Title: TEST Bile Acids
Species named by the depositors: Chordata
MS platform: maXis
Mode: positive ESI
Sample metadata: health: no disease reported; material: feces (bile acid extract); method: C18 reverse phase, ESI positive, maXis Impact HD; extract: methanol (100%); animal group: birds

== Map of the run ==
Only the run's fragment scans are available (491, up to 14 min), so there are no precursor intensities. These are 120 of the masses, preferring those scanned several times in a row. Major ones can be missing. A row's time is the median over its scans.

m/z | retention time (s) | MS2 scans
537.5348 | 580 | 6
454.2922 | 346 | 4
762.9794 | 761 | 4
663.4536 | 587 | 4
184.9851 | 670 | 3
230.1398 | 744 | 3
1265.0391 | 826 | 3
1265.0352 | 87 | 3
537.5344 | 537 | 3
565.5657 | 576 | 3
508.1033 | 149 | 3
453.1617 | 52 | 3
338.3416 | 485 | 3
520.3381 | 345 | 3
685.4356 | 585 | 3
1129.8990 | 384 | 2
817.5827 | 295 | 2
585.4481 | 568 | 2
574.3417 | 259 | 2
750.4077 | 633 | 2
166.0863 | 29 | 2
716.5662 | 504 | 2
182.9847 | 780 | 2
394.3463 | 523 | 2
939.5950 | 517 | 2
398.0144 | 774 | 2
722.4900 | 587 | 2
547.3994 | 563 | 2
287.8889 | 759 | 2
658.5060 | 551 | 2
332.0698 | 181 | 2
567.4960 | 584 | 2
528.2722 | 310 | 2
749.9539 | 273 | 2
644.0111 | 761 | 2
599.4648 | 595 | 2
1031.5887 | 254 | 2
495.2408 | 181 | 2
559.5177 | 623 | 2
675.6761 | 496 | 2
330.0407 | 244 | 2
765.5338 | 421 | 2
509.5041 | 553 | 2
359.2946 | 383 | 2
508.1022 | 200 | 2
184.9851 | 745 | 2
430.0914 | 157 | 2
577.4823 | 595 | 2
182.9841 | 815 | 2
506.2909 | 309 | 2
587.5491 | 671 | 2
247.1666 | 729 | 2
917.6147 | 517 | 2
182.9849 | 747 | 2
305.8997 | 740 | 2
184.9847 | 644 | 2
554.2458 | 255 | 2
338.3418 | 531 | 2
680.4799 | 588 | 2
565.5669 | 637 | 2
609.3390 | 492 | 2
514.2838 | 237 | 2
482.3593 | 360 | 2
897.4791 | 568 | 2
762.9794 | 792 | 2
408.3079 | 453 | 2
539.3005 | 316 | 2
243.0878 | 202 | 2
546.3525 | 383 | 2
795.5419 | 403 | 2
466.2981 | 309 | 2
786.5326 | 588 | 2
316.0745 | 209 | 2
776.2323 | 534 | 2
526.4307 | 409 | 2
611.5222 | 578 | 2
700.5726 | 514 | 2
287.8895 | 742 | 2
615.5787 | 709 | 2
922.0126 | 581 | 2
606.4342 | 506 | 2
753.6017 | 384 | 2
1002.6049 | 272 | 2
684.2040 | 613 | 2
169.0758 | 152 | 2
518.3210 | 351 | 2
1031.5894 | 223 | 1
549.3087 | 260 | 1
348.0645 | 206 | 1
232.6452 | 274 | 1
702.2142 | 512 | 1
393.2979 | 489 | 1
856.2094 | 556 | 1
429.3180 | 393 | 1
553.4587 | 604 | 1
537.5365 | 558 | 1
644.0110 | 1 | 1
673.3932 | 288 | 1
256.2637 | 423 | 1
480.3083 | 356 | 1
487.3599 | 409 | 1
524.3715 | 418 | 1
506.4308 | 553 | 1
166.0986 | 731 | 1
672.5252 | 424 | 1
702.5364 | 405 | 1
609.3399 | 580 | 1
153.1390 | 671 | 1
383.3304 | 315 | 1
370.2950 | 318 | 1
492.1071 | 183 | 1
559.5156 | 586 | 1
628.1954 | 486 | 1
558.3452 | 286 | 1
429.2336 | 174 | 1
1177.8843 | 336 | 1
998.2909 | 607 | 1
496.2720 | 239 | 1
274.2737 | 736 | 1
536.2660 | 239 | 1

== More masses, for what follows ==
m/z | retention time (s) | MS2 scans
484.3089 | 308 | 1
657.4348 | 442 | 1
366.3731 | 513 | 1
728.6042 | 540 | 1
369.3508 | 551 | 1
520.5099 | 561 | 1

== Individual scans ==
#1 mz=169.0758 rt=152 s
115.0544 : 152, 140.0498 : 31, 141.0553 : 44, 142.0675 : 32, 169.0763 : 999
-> Tentatively Norharman, c1ccc2c(c1)[nH]c1cnccc12 (C11H8N2, [M+H]+). (p = 0.58).
Structure candidates for C11H8N2 [M+H]+, most likely first:
- Norharman, c1ccc2c(c1)[nH]c1cnccc12 58%
- 5-Carboline, c1ccc2c(c1)[nH]c1ccncc12 5%
- not listed 37%
Peak formulas, by exact mass:
- 169.0763: C11H9N2+ precursor
- 140.0498: C10H6N+
- 115.0544: C9H7+

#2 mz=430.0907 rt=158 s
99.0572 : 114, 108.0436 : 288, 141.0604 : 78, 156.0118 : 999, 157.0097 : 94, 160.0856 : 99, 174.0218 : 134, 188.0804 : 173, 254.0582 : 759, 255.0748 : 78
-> Tentatively Cc1cc(N(C2OC(C(=O)O)C(O)C(O)C2O)S(=O)(=O)c2ccc(N)cc2)no1 (C16H19N3O9S, [M+H]+). (p = 0.70).
Structure candidates for C16H19N3O9S [M+H]+, most likely first:
- Cc1cc(N(C2OC(C(=O)O)C(O)C(O)C2O)S(=O)(=O)c2ccc(N)cc2)no1 70%
- Cc1cc(N(C(=O)C2OC(O)C(O)C(O)C2O)S(=O)(=O)c2ccc(N)cc2)no1 4%
- not listed 26%
Peak formulas, by exact mass:
- 254.0582: C15H10O4+•
- 174.0218: C6H8NO3S+
- 156.0118: C6H6NO2S+
- 108.0436: C6H6NO+

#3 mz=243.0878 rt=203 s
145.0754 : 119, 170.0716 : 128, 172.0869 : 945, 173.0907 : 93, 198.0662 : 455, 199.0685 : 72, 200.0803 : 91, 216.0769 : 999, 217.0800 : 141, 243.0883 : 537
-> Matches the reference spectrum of lumichrome. Formula C12H10N4O2, ion [M+H]+, structure Cc1cc2nc3[nH]c(=O)[nH]c(=O)c3nc2cc1C.
Peak formulas, by exact mass:
- 243.0883: C12H11N4O2+ precursor
- 216.0769: C11H10N3O2+
- 198.0662: C11H8N3O+
- 172.0869: C10H10N3+
- 170.0716: C10H8N3+
- 145.0754: C9H9N2+

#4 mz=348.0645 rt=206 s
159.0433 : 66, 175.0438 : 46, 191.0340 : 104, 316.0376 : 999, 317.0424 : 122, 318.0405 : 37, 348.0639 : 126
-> Tentatively COC(=O)Nc1nc2ccc(S(=O)(=O)c3ccc(O)cc3)cc2[nH]1 (C15H13N3O5S, [M+H]+). (p = 0.64).
Structure candidates for C15H13N3O5S [M+H]+, most likely first:
- COC(=O)Nc1nc2ccc(S(=O)(=O)c3ccc(O)cc3)cc2[nH]1 64%
- not listed 36%
Peak formulas, by exact mass:
- 348.0639: C15H14N3O5S+ precursor
- 316.0376: C14H10N3O4S+
- 191.0340: C10H7O4+
- 159.0433: C10H7O2+

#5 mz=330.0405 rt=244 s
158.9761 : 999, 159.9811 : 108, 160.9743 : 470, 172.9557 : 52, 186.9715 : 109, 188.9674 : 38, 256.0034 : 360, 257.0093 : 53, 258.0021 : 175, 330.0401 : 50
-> Tentatively OCC1COC(Cn2cncn2)(c2ccc(Cl)cc2Cl)O1 (C13H13Cl2N3O3, [M+H]+). (p = 0.70).
Structure candidates for C13H13Cl2N3O3 [M+H]+, most likely first:
- OCC1COC(Cn2cncn2)(c2ccc(Cl)cc2Cl)O1 70%
- CCOC(=O)C(O)(Cn1cncn1)c1ccc(Cl)cc1Cl (in silico) 3%
- not listed 27%
Peak formulas, by exact mass:
- 330.0401: C13H14Cl2N3O3+ precursor
- 256.0034: C10H8Cl2N3O+
- 186.9715: C8H5Cl2O+
- 172.9557: C7H3Cl2O+
- 160.9743: C4H2ClN2O3+
- 158.9761: C7H5Cl2+

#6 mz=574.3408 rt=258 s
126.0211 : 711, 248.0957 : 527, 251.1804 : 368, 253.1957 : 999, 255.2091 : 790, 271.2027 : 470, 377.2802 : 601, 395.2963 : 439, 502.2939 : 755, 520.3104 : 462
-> [M+H]+ of C29H51NO8S; probably CC(CCC(O)C(C)C(=O)NCCS(=O)(=O)O)C1CCC2C3C(O)CC4CC(O)CCC4(C)C3CC(O)C12C or a near isomer.

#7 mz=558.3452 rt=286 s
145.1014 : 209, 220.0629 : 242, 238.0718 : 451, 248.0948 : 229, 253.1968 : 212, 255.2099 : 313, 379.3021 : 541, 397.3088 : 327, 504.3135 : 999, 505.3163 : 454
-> [M+H]+ of C29H51NO7S; a weak lead is CC(CCCC(C)C1CCC2C3C(O)CC4CC(O)CCC4(C)C3CC(O)C12C)C(=O)NCCS(=O)(=O)O or something close to it. (p = 0.52).
Structure candidates for C29H51NO7S [M+H]+, most likely first:
- CC(CCCC(C)C1CCC2C3C(O)CC4CC(O)CCC4(C)C3CC(O)C12C)C(=O)NCCS(=O)(=O)O 44%
- not listed 56%
Peak formulas, by exact mass:
- 504.3135: C29H46NO4S+
- 397.3088: C27H41O2+
- 379.3021: C24H43OS+
- 255.2099: C19H27+
- 248.0948: C10H18NO4S+
- 238.0718: C11H12NO5+
- 220.0629: C8H14NO4S+
- 145.1014: C11H13+

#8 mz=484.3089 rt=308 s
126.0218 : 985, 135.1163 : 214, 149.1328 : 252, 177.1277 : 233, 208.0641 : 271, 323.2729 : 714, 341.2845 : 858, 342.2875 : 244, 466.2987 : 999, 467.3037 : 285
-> C26H45NO5S, seen as [M+H]+. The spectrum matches Taurolithocholic acid, CC(CCC(=O)NCCS(=O)(=O)O)C1CCC2C3CCC4CC(O)CCC4(C)C3CCC12C (MSI level 2).
Peak formulas, by exact mass:
- 466.2987: C26H44NO4S+
- 341.2845: C24H37O+
- 323.2729: C24H35+
- 208.0641: C7H14NO4S+ (piece *C(C)CCC(=O)NCCS(=O)(=O)O)
- 177.1277: C12H17O+
- 149.1328: C11H17+
- 135.1163: C10H15+
- 126.0218: C2H8NO3S+

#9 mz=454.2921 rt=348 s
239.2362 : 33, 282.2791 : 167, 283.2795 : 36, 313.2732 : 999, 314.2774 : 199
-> LPE 16:0, C21H44NO7P, [M+H]+; lysophosphatidylethanolamine by its class-specific fragments.
Peak formulas, by exact mass:
- 313.2732: C19H37O3+
- 282.2791: C18H36NO+

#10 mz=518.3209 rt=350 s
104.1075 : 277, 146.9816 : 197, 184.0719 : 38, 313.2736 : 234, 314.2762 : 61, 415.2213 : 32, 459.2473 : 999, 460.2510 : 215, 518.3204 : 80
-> [M+Na]+ of LPC 16:0, C24H50NO7P. (p = 0.96).
Peak formulas, by exact mass:
- 518.3204: C24H50NNaO7P+ precursor
- 459.2473: C21H41NaO7P+
- 313.2736: C19H37O3+
- 146.9816: C2H5NaO4P+
- 104.1075: C5H14NO+

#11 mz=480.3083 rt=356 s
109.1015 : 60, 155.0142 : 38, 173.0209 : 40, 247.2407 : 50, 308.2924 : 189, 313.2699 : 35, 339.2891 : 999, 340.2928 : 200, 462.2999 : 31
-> Level 3: LPE 18:1 | C23H46NO7P | [M+H]+.
Peak formulas, by exact mass:
- 339.2891: C21H39O3+
- 173.0209: C3H10O6P+
- 109.1015: C8H13+

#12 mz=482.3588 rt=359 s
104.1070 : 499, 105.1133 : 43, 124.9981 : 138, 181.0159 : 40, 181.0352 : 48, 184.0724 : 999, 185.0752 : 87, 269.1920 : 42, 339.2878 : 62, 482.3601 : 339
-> Likely the lipid LPC O-16:0 (C24H52NO6P, [M+H]+). (p = 0.87).
Peak formulas, by exact mass:
- 482.3601: C24H53NO6P+ precursor
- 184.0724: C5H15NO4P+
- 104.1070: C5H14NO+

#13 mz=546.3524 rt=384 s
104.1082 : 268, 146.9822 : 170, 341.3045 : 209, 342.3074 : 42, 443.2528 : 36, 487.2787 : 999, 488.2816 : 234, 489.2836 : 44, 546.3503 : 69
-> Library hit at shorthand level: LPC 18:0 | C26H54NO7P | [M+Na]+.
Peak formulas, by exact mass:
- 546.3503: C26H54NNaO7P+ precursor
- 487.2787: C23H45NaO7P+
- 341.3045: C21H41O3+
- 146.9822: C2H5NaO4P+

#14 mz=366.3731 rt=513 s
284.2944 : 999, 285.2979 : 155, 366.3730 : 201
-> [M+H]+ of C24H47NO; probably N-cyclohexyloctadecanamide, CCCCCCCCCCCCCCCCCC(=O)NC1CCCCC1 or a near isomer. (p = 0.78).
Peak formulas, by exact mass:
- 366.3730: C24H48NO+ precursor
- 284.2944: C18H38NO+

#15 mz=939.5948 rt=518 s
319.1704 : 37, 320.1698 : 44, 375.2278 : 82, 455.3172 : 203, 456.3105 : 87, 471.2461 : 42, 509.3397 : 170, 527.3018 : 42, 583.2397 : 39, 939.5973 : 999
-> Tentatively CC(C)(C)c1cc(CCC(=O)OCC(CO)(COC(=O)CCc2cc(C(C)(C)C)c(O)c(C(C)(C)C)c2)COC(=O)CCc2cc(C(C)(C)C)c(O)c(C(C)(C)C)c2)cc(C(C)(C)C)c1O (C56H84O10, [M+Na]+). Another ion of the same compound would help confirm this. (p = 0.68).
Peak formulas, by exact mass:
- 939.5973: C56H84NaO10+ precursor
- 527.3018: C31H43O7+
- 455.3172: C29H43O4+
- 319.1704: C22H23O2+

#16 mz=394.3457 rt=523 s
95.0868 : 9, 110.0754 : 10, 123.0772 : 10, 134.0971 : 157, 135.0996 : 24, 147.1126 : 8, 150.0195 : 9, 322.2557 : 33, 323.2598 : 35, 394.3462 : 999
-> Likely DODPA, CC(C)(C)CC(C)(C)c1ccc(Nc2ccc(C(C)(C)CC(C)(C)C)cc2)cc1 (C28H43N, [M+H]+). (p = 0.72). Class: Benzene and substituted derivatives. A better scan would help confirm this.
Structure candidates for C28H43N [M+H]+, most likely first:
- DODPA, CC(C)(C)CC(C)(C)c1ccc(Nc2ccc(C(C)(C)CC(C)(C)C)cc2)cc1 72%
- CCC(C)CC(C)(C)c1ccc(Nc2ccc(C(C)(C)CC(C)(C)C)cc2)cc1 8%
- CC(C)CCC(C)(C)c1ccc(Nc2ccc(C(C)(C)CC(C)(C)C)cc2)cc1 3%
- not listed 17%
Peak formulas, by exact mass:
- 394.3462: C28H44N+ precursor
- 323.2598: C23H33N+•
- 134.0971: C9H12N+

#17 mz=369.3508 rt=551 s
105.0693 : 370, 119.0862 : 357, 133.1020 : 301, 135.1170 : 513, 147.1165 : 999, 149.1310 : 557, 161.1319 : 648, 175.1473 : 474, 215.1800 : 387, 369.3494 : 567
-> Tentatively Cholesterol, CC(C)CCCC(C)C1CCC2C3CC=C4CC(O)CCC4(C)C3CCC12C (C27H46O, [M+H-H2O]+). (p = 0.60). Class: Steroids and steroid derivatives.
Structure candidates for C27H46O [M+H-H2O]+, most likely first:
- Cholesterol, CC(C)CCCC(C)C1CCC2C3CC=C4CC(O)CCC4(C)C3CCC12C 60%
- not listed 40%
Peak formulas, by exact mass:
- 369.3494: C27H45+ precursor
- 215.1800: C16H23+
- 175.1473: C13H19+
- 161.1319: C12H17+
- 147.1165: C11H15+
- 135.1170: C10H15+
- 133.1020: C10H13+
- 119.0862: C9H11+
- 105.0693: C8H9+

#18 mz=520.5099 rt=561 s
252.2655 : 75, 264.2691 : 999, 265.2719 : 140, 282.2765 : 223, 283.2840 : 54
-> Lipid: Cer 18:1;O2/16:0 (C34H67NO3, [M+H-H2O]+).
Peak formulas, by exact mass:
- 264.2691: C18H34N+

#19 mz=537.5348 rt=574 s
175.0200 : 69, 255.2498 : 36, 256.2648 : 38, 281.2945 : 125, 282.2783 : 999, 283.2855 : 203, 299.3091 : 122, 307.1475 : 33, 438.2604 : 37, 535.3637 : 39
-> [M+H]+ of C34H68N2O2; a weak lead is N-[2-(hexadecanoylamino)ethyl]hexadecanamide, CCCCCCCCCCCCCCCC(=O)NCCNC(=O)CCCCCCCCCCCCCCC or something close to it. A better scan would help confirm this. (p = 0.67).
Peak formulas, by exact mass:
- 282.2783: C18H36NO+
- 281.2945: C18H37N2+

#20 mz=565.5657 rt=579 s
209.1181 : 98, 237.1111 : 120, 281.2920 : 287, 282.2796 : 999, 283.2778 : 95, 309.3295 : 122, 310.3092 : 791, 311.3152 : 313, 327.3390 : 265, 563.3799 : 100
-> [M+H]+ of C36H72N2O2; probably N-[2-(hexadecanoylamino)ethyl]octadecanamide, CCCCCCCCCCCCCCCCCC(=O)NCCNC(=O)CCCCCCCCCCCCCCC or a near isomer. A better scan would help confirm this. (p = 0.74).
Peak formulas, by exact mass:
- 310.3092: C20H40NO+
- 282.2796: C18H36NO+

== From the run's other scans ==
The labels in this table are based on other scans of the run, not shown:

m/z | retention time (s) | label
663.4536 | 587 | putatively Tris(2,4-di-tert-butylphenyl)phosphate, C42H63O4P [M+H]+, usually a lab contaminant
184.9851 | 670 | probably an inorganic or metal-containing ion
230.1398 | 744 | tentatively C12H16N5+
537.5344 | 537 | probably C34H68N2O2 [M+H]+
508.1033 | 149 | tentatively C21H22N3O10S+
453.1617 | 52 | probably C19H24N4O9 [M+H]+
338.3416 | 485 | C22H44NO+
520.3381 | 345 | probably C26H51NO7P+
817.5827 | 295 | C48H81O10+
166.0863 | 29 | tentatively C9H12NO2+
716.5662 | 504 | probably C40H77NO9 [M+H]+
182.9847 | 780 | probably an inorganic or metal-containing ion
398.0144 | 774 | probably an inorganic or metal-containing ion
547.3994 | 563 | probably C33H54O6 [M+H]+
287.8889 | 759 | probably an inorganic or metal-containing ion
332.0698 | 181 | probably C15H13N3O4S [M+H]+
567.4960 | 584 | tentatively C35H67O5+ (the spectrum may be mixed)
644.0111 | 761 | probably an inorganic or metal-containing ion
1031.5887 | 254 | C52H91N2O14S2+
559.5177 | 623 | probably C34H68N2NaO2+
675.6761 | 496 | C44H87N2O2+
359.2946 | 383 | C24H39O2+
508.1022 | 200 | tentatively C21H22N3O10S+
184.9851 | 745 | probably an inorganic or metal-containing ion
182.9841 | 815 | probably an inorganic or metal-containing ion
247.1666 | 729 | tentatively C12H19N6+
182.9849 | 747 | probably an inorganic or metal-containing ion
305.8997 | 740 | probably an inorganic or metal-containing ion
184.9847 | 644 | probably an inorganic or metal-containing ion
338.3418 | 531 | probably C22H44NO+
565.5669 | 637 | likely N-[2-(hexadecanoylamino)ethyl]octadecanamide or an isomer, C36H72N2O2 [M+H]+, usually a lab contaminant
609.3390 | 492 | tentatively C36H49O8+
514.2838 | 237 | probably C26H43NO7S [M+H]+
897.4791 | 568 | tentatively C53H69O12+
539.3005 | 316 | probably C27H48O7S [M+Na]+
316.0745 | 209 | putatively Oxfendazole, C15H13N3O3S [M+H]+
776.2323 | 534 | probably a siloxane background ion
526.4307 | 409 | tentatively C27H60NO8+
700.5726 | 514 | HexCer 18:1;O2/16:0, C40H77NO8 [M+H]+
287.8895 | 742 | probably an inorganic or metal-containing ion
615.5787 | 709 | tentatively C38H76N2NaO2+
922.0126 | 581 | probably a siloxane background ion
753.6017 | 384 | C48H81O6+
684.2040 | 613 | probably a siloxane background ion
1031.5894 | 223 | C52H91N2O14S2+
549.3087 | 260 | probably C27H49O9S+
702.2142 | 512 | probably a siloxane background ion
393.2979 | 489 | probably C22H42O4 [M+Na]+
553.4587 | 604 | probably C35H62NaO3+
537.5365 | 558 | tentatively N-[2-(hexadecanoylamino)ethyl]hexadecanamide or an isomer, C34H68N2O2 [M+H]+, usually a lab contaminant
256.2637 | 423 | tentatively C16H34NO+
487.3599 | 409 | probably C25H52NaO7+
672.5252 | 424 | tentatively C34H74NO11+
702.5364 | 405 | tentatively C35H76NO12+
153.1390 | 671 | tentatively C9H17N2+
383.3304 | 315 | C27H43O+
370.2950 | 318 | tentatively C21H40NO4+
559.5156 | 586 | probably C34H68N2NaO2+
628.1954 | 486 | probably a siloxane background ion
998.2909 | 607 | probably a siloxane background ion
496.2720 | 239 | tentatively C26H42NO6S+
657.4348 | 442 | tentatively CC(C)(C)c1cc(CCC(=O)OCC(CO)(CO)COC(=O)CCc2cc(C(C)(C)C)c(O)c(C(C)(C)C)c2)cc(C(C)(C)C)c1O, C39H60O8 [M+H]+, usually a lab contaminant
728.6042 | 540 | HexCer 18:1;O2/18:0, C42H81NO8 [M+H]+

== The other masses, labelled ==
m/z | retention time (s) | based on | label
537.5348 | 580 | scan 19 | tentatively N-[2-(hexadecanoylamino)ethyl]hexadecanamide or an isomer, C34H68N2O2 [M+H]+, usually a lab contaminant
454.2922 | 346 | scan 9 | LPE 16:0, C21H44NO7P [M+H]+
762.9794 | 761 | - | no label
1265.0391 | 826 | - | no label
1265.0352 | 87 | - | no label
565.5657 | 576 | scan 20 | likely N-[2-(hexadecanoylamino)ethyl]octadecanamide or an isomer, C36H72N2O2 [M+H]+, usually a lab contaminant
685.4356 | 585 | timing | probably [M+Na]+ of the molecule that gives 663.4536 (putatively Tris(2,4-di-tert-butylphenyl)phosphate), usually a lab contaminant
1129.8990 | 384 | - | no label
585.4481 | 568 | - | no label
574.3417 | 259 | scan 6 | likely CC(CCC(O)C(C)C(=O)NCCS(=O)(=O)O)C1CCC2C3C(O)CC4CC(O)CCC4(C)C3CC(O)C12C or an isomer, C29H51NO8S [M+H]+
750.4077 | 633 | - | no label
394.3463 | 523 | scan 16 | likely DODPA, C28H43N [M+H]+, usually a lab contaminant
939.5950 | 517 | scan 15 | tentatively CC(C)(C)c1cc(CCC(=O)OCC(CO)(COC(=O)CCc2cc(C(C)(C)C)c(O)c(C(C)(C)C)c2)COC(=O)CCc2cc(C(C)(C)C)c(O)c(C(C)(C)C)c2)cc(C(C)(C)C)c1O, C56H84O10 [M+Na]+, usually a lab contaminant
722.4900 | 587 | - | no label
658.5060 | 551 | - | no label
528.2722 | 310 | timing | probably [M+2Na-H]+ of the molecule that gives 484.3089 (putatively Taurolithocholic acid)
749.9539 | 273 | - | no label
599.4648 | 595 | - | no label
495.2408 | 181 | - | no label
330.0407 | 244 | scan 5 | tentatively OCC1COC(Cn2cncn2)(c2ccc(Cl)cc2Cl)O1, C13H13Cl2N3O3 [M+H]+
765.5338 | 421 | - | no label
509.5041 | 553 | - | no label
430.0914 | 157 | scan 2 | tentatively Cc1cc(N(C2OC(C(=O)O)C(O)C(O)C2O)S(=O)(=O)c2ccc(N)cc2)no1, C16H19N3O9S [M+H]+
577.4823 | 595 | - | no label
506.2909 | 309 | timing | probably [M+Na]+ of the molecule that gives 484.3089 (putatively Taurolithocholic acid)
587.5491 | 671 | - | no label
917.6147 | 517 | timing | probably [M+H]+ of the molecule that gives 939.5950 (C56H84O10), usually a lab contaminant
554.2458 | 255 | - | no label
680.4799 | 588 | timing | probably [M+NH4]+ of the molecule that gives 663.4536 (putatively Tris(2,4-di-tert-butylphenyl)phosphate), usually a lab contaminant
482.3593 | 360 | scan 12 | likely LPC O-16:0, C24H52NO6P [M+H]+
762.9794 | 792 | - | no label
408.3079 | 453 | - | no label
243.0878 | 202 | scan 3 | putatively lumichrome, C12H10N4O2 [M+H]+
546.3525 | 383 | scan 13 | putatively LPC 18:0, C26H54NO7P [M+Na]+
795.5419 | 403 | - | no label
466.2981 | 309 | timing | probably [M+H-H2O]+ of the molecule that gives 484.3089 (putatively Taurolithocholic acid)
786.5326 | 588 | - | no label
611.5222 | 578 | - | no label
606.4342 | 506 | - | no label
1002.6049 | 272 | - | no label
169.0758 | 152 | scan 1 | tentatively Norharman, C11H8N2 [M+H]+
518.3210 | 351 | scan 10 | LPC 16:0, C24H50NO7P [M+Na]+
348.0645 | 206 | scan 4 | tentatively COC(=O)Nc1nc2ccc(S(=O)(=O)c3ccc(O)cc3)cc2[nH]1, C15H13N3O5S [M+H]+
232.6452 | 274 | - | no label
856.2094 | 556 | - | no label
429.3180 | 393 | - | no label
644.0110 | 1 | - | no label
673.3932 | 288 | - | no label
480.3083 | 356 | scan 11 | LPE 18:1, C23H46NO7P [M+H]+
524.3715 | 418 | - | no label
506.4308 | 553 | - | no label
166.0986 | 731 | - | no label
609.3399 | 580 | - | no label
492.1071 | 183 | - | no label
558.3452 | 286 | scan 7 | tentatively CC(CCCC(C)C1CCC2C3C(O)CC4CC(O)CCC4(C)C3CC(O)C12C)C(=O)NCCS(=O)(=O)O or an isomer, C29H51NO7S [M+H]+
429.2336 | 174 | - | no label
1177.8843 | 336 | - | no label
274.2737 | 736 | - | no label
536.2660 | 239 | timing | probably [M+Na]+ of the molecule that gives 514.2838 (C26H43NO7S)
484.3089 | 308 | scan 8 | putatively Taurolithocholic acid, C26H45NO5S [M+H]+
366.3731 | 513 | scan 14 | likely N-cyclohexyloctadecanamide or an isomer, C24H47NO [M+H]+, usually a lab contaminant
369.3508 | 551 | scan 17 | tentatively Cholesterol, C27H46O [M+H-H2O]+
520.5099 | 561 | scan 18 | Cer 18:1;O2/16:0, C34H67NO3 [M+H-H2O]+

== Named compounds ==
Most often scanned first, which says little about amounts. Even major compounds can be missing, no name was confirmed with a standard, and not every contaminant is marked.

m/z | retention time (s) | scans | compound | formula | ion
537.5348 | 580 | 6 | tentatively N-[2-(hexadecanoylamino)ethyl]hexadecanamide or an isomer, usually a lab contaminant | C34H68N2O2 | [M+H]+
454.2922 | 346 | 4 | LPE 16:0 | C21H44NO7P | [M+H]+
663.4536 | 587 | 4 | putatively Tris(2,4-di-tert-butylphenyl)phosphate, usually a lab contaminant | C42H63O4P | [M+H]+
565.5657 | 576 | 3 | likely N-[2-(hexadecanoylamino)ethyl]octadecanamide or an isomer, usually a lab contaminant | C36H72N2O2 | [M+H]+
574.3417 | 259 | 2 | likely CC(CCC(O)C(C)C(=O)NCCS(=O)(=O)O)C1CCC2C3C(O)CC4CC(O)CCC4(C)C3CC(O)C12C or an isomer | C29H51NO8S | [M+H]+
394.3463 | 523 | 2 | likely DODPA, usually a lab contaminant | C28H43N | [M+H]+
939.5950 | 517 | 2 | tentatively CC(C)(C)c1cc(CCC(=O)OCC(CO)(COC(=O)CCc2cc(C(C)(C)C)c(O)c(C(C)(C)C)c2)COC(=O)CCc2cc(C(C)(C)C)c(O)c(C(C)(C)C)c2)cc(C(C)(C)C)c1O, usually a lab contaminant | C56H84O10 | [M+Na]+
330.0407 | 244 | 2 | tentatively OCC1COC(Cn2cncn2)(c2ccc(Cl)cc2Cl)O1 | C13H13Cl2N3O3 | [M+H]+
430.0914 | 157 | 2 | tentatively Cc1cc(N(C2OC(C(=O)O)C(O)C(O)C2O)S(=O)(=O)c2ccc(N)cc2)no1 | C16H19N3O9S | [M+H]+
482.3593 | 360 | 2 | likely LPC O-16:0 | C24H52NO6P | [M+H]+
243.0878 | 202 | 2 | putatively lumichrome | C12H10N4O2 | [M+H]+
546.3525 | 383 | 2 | putatively LPC 18:0 | C26H54NO7P | [M+Na]+
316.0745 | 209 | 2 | putatively Oxfendazole | C15H13N3O3S | [M+H]+
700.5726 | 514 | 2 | HexCer 18:1;O2/16:0 | C40H77NO8 | [M+H]+
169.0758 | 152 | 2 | tentatively Norharman | C11H8N2 | [M+H]+
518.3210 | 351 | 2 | LPC 16:0 | C24H50NO7P | [M+Na]+
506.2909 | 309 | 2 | putatively Taurolithocholic acid | C26H45NO5S | probably [M+Na]+
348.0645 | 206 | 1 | tentatively COC(=O)Nc1nc2ccc(S(=O)(=O)c3ccc(O)cc3)cc2[nH]1 | C15H13N3O5S | [M+H]+
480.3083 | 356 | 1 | LPE 18:1 | C23H46NO7P | [M+H]+
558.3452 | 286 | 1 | tentatively CC(CCCC(C)C1CCC2C3C(O)CC4CC(O)CCC4(C)C3CC(O)C12C)C(=O)NCCS(=O)(=O)O or an isomer | C29H51NO7S | [M+H]+
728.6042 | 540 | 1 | HexCer 18:1;O2/18:0 | C42H81NO8 | [M+H]+
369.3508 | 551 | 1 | tentatively Cholesterol | C27H46O | [M+H-H2O]+
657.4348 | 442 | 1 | tentatively CC(C)(C)c1cc(CCC(=O)OCC(CO)(CO)COC(=O)CCc2cc(C(C)(C)C)c(O)c(C(C)(C)C)c2)cc(C(C)(C)C)c1O, usually a lab contaminant | C39H60O8 | [M+H]+
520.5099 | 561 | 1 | Cer 18:1;O2/16:0 | C34H67NO3 | [M+H-H2O]+
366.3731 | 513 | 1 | likely N-cyclohexyloctadecanamide or an isomer, usually a lab contaminant | C24H47NO | [M+H]+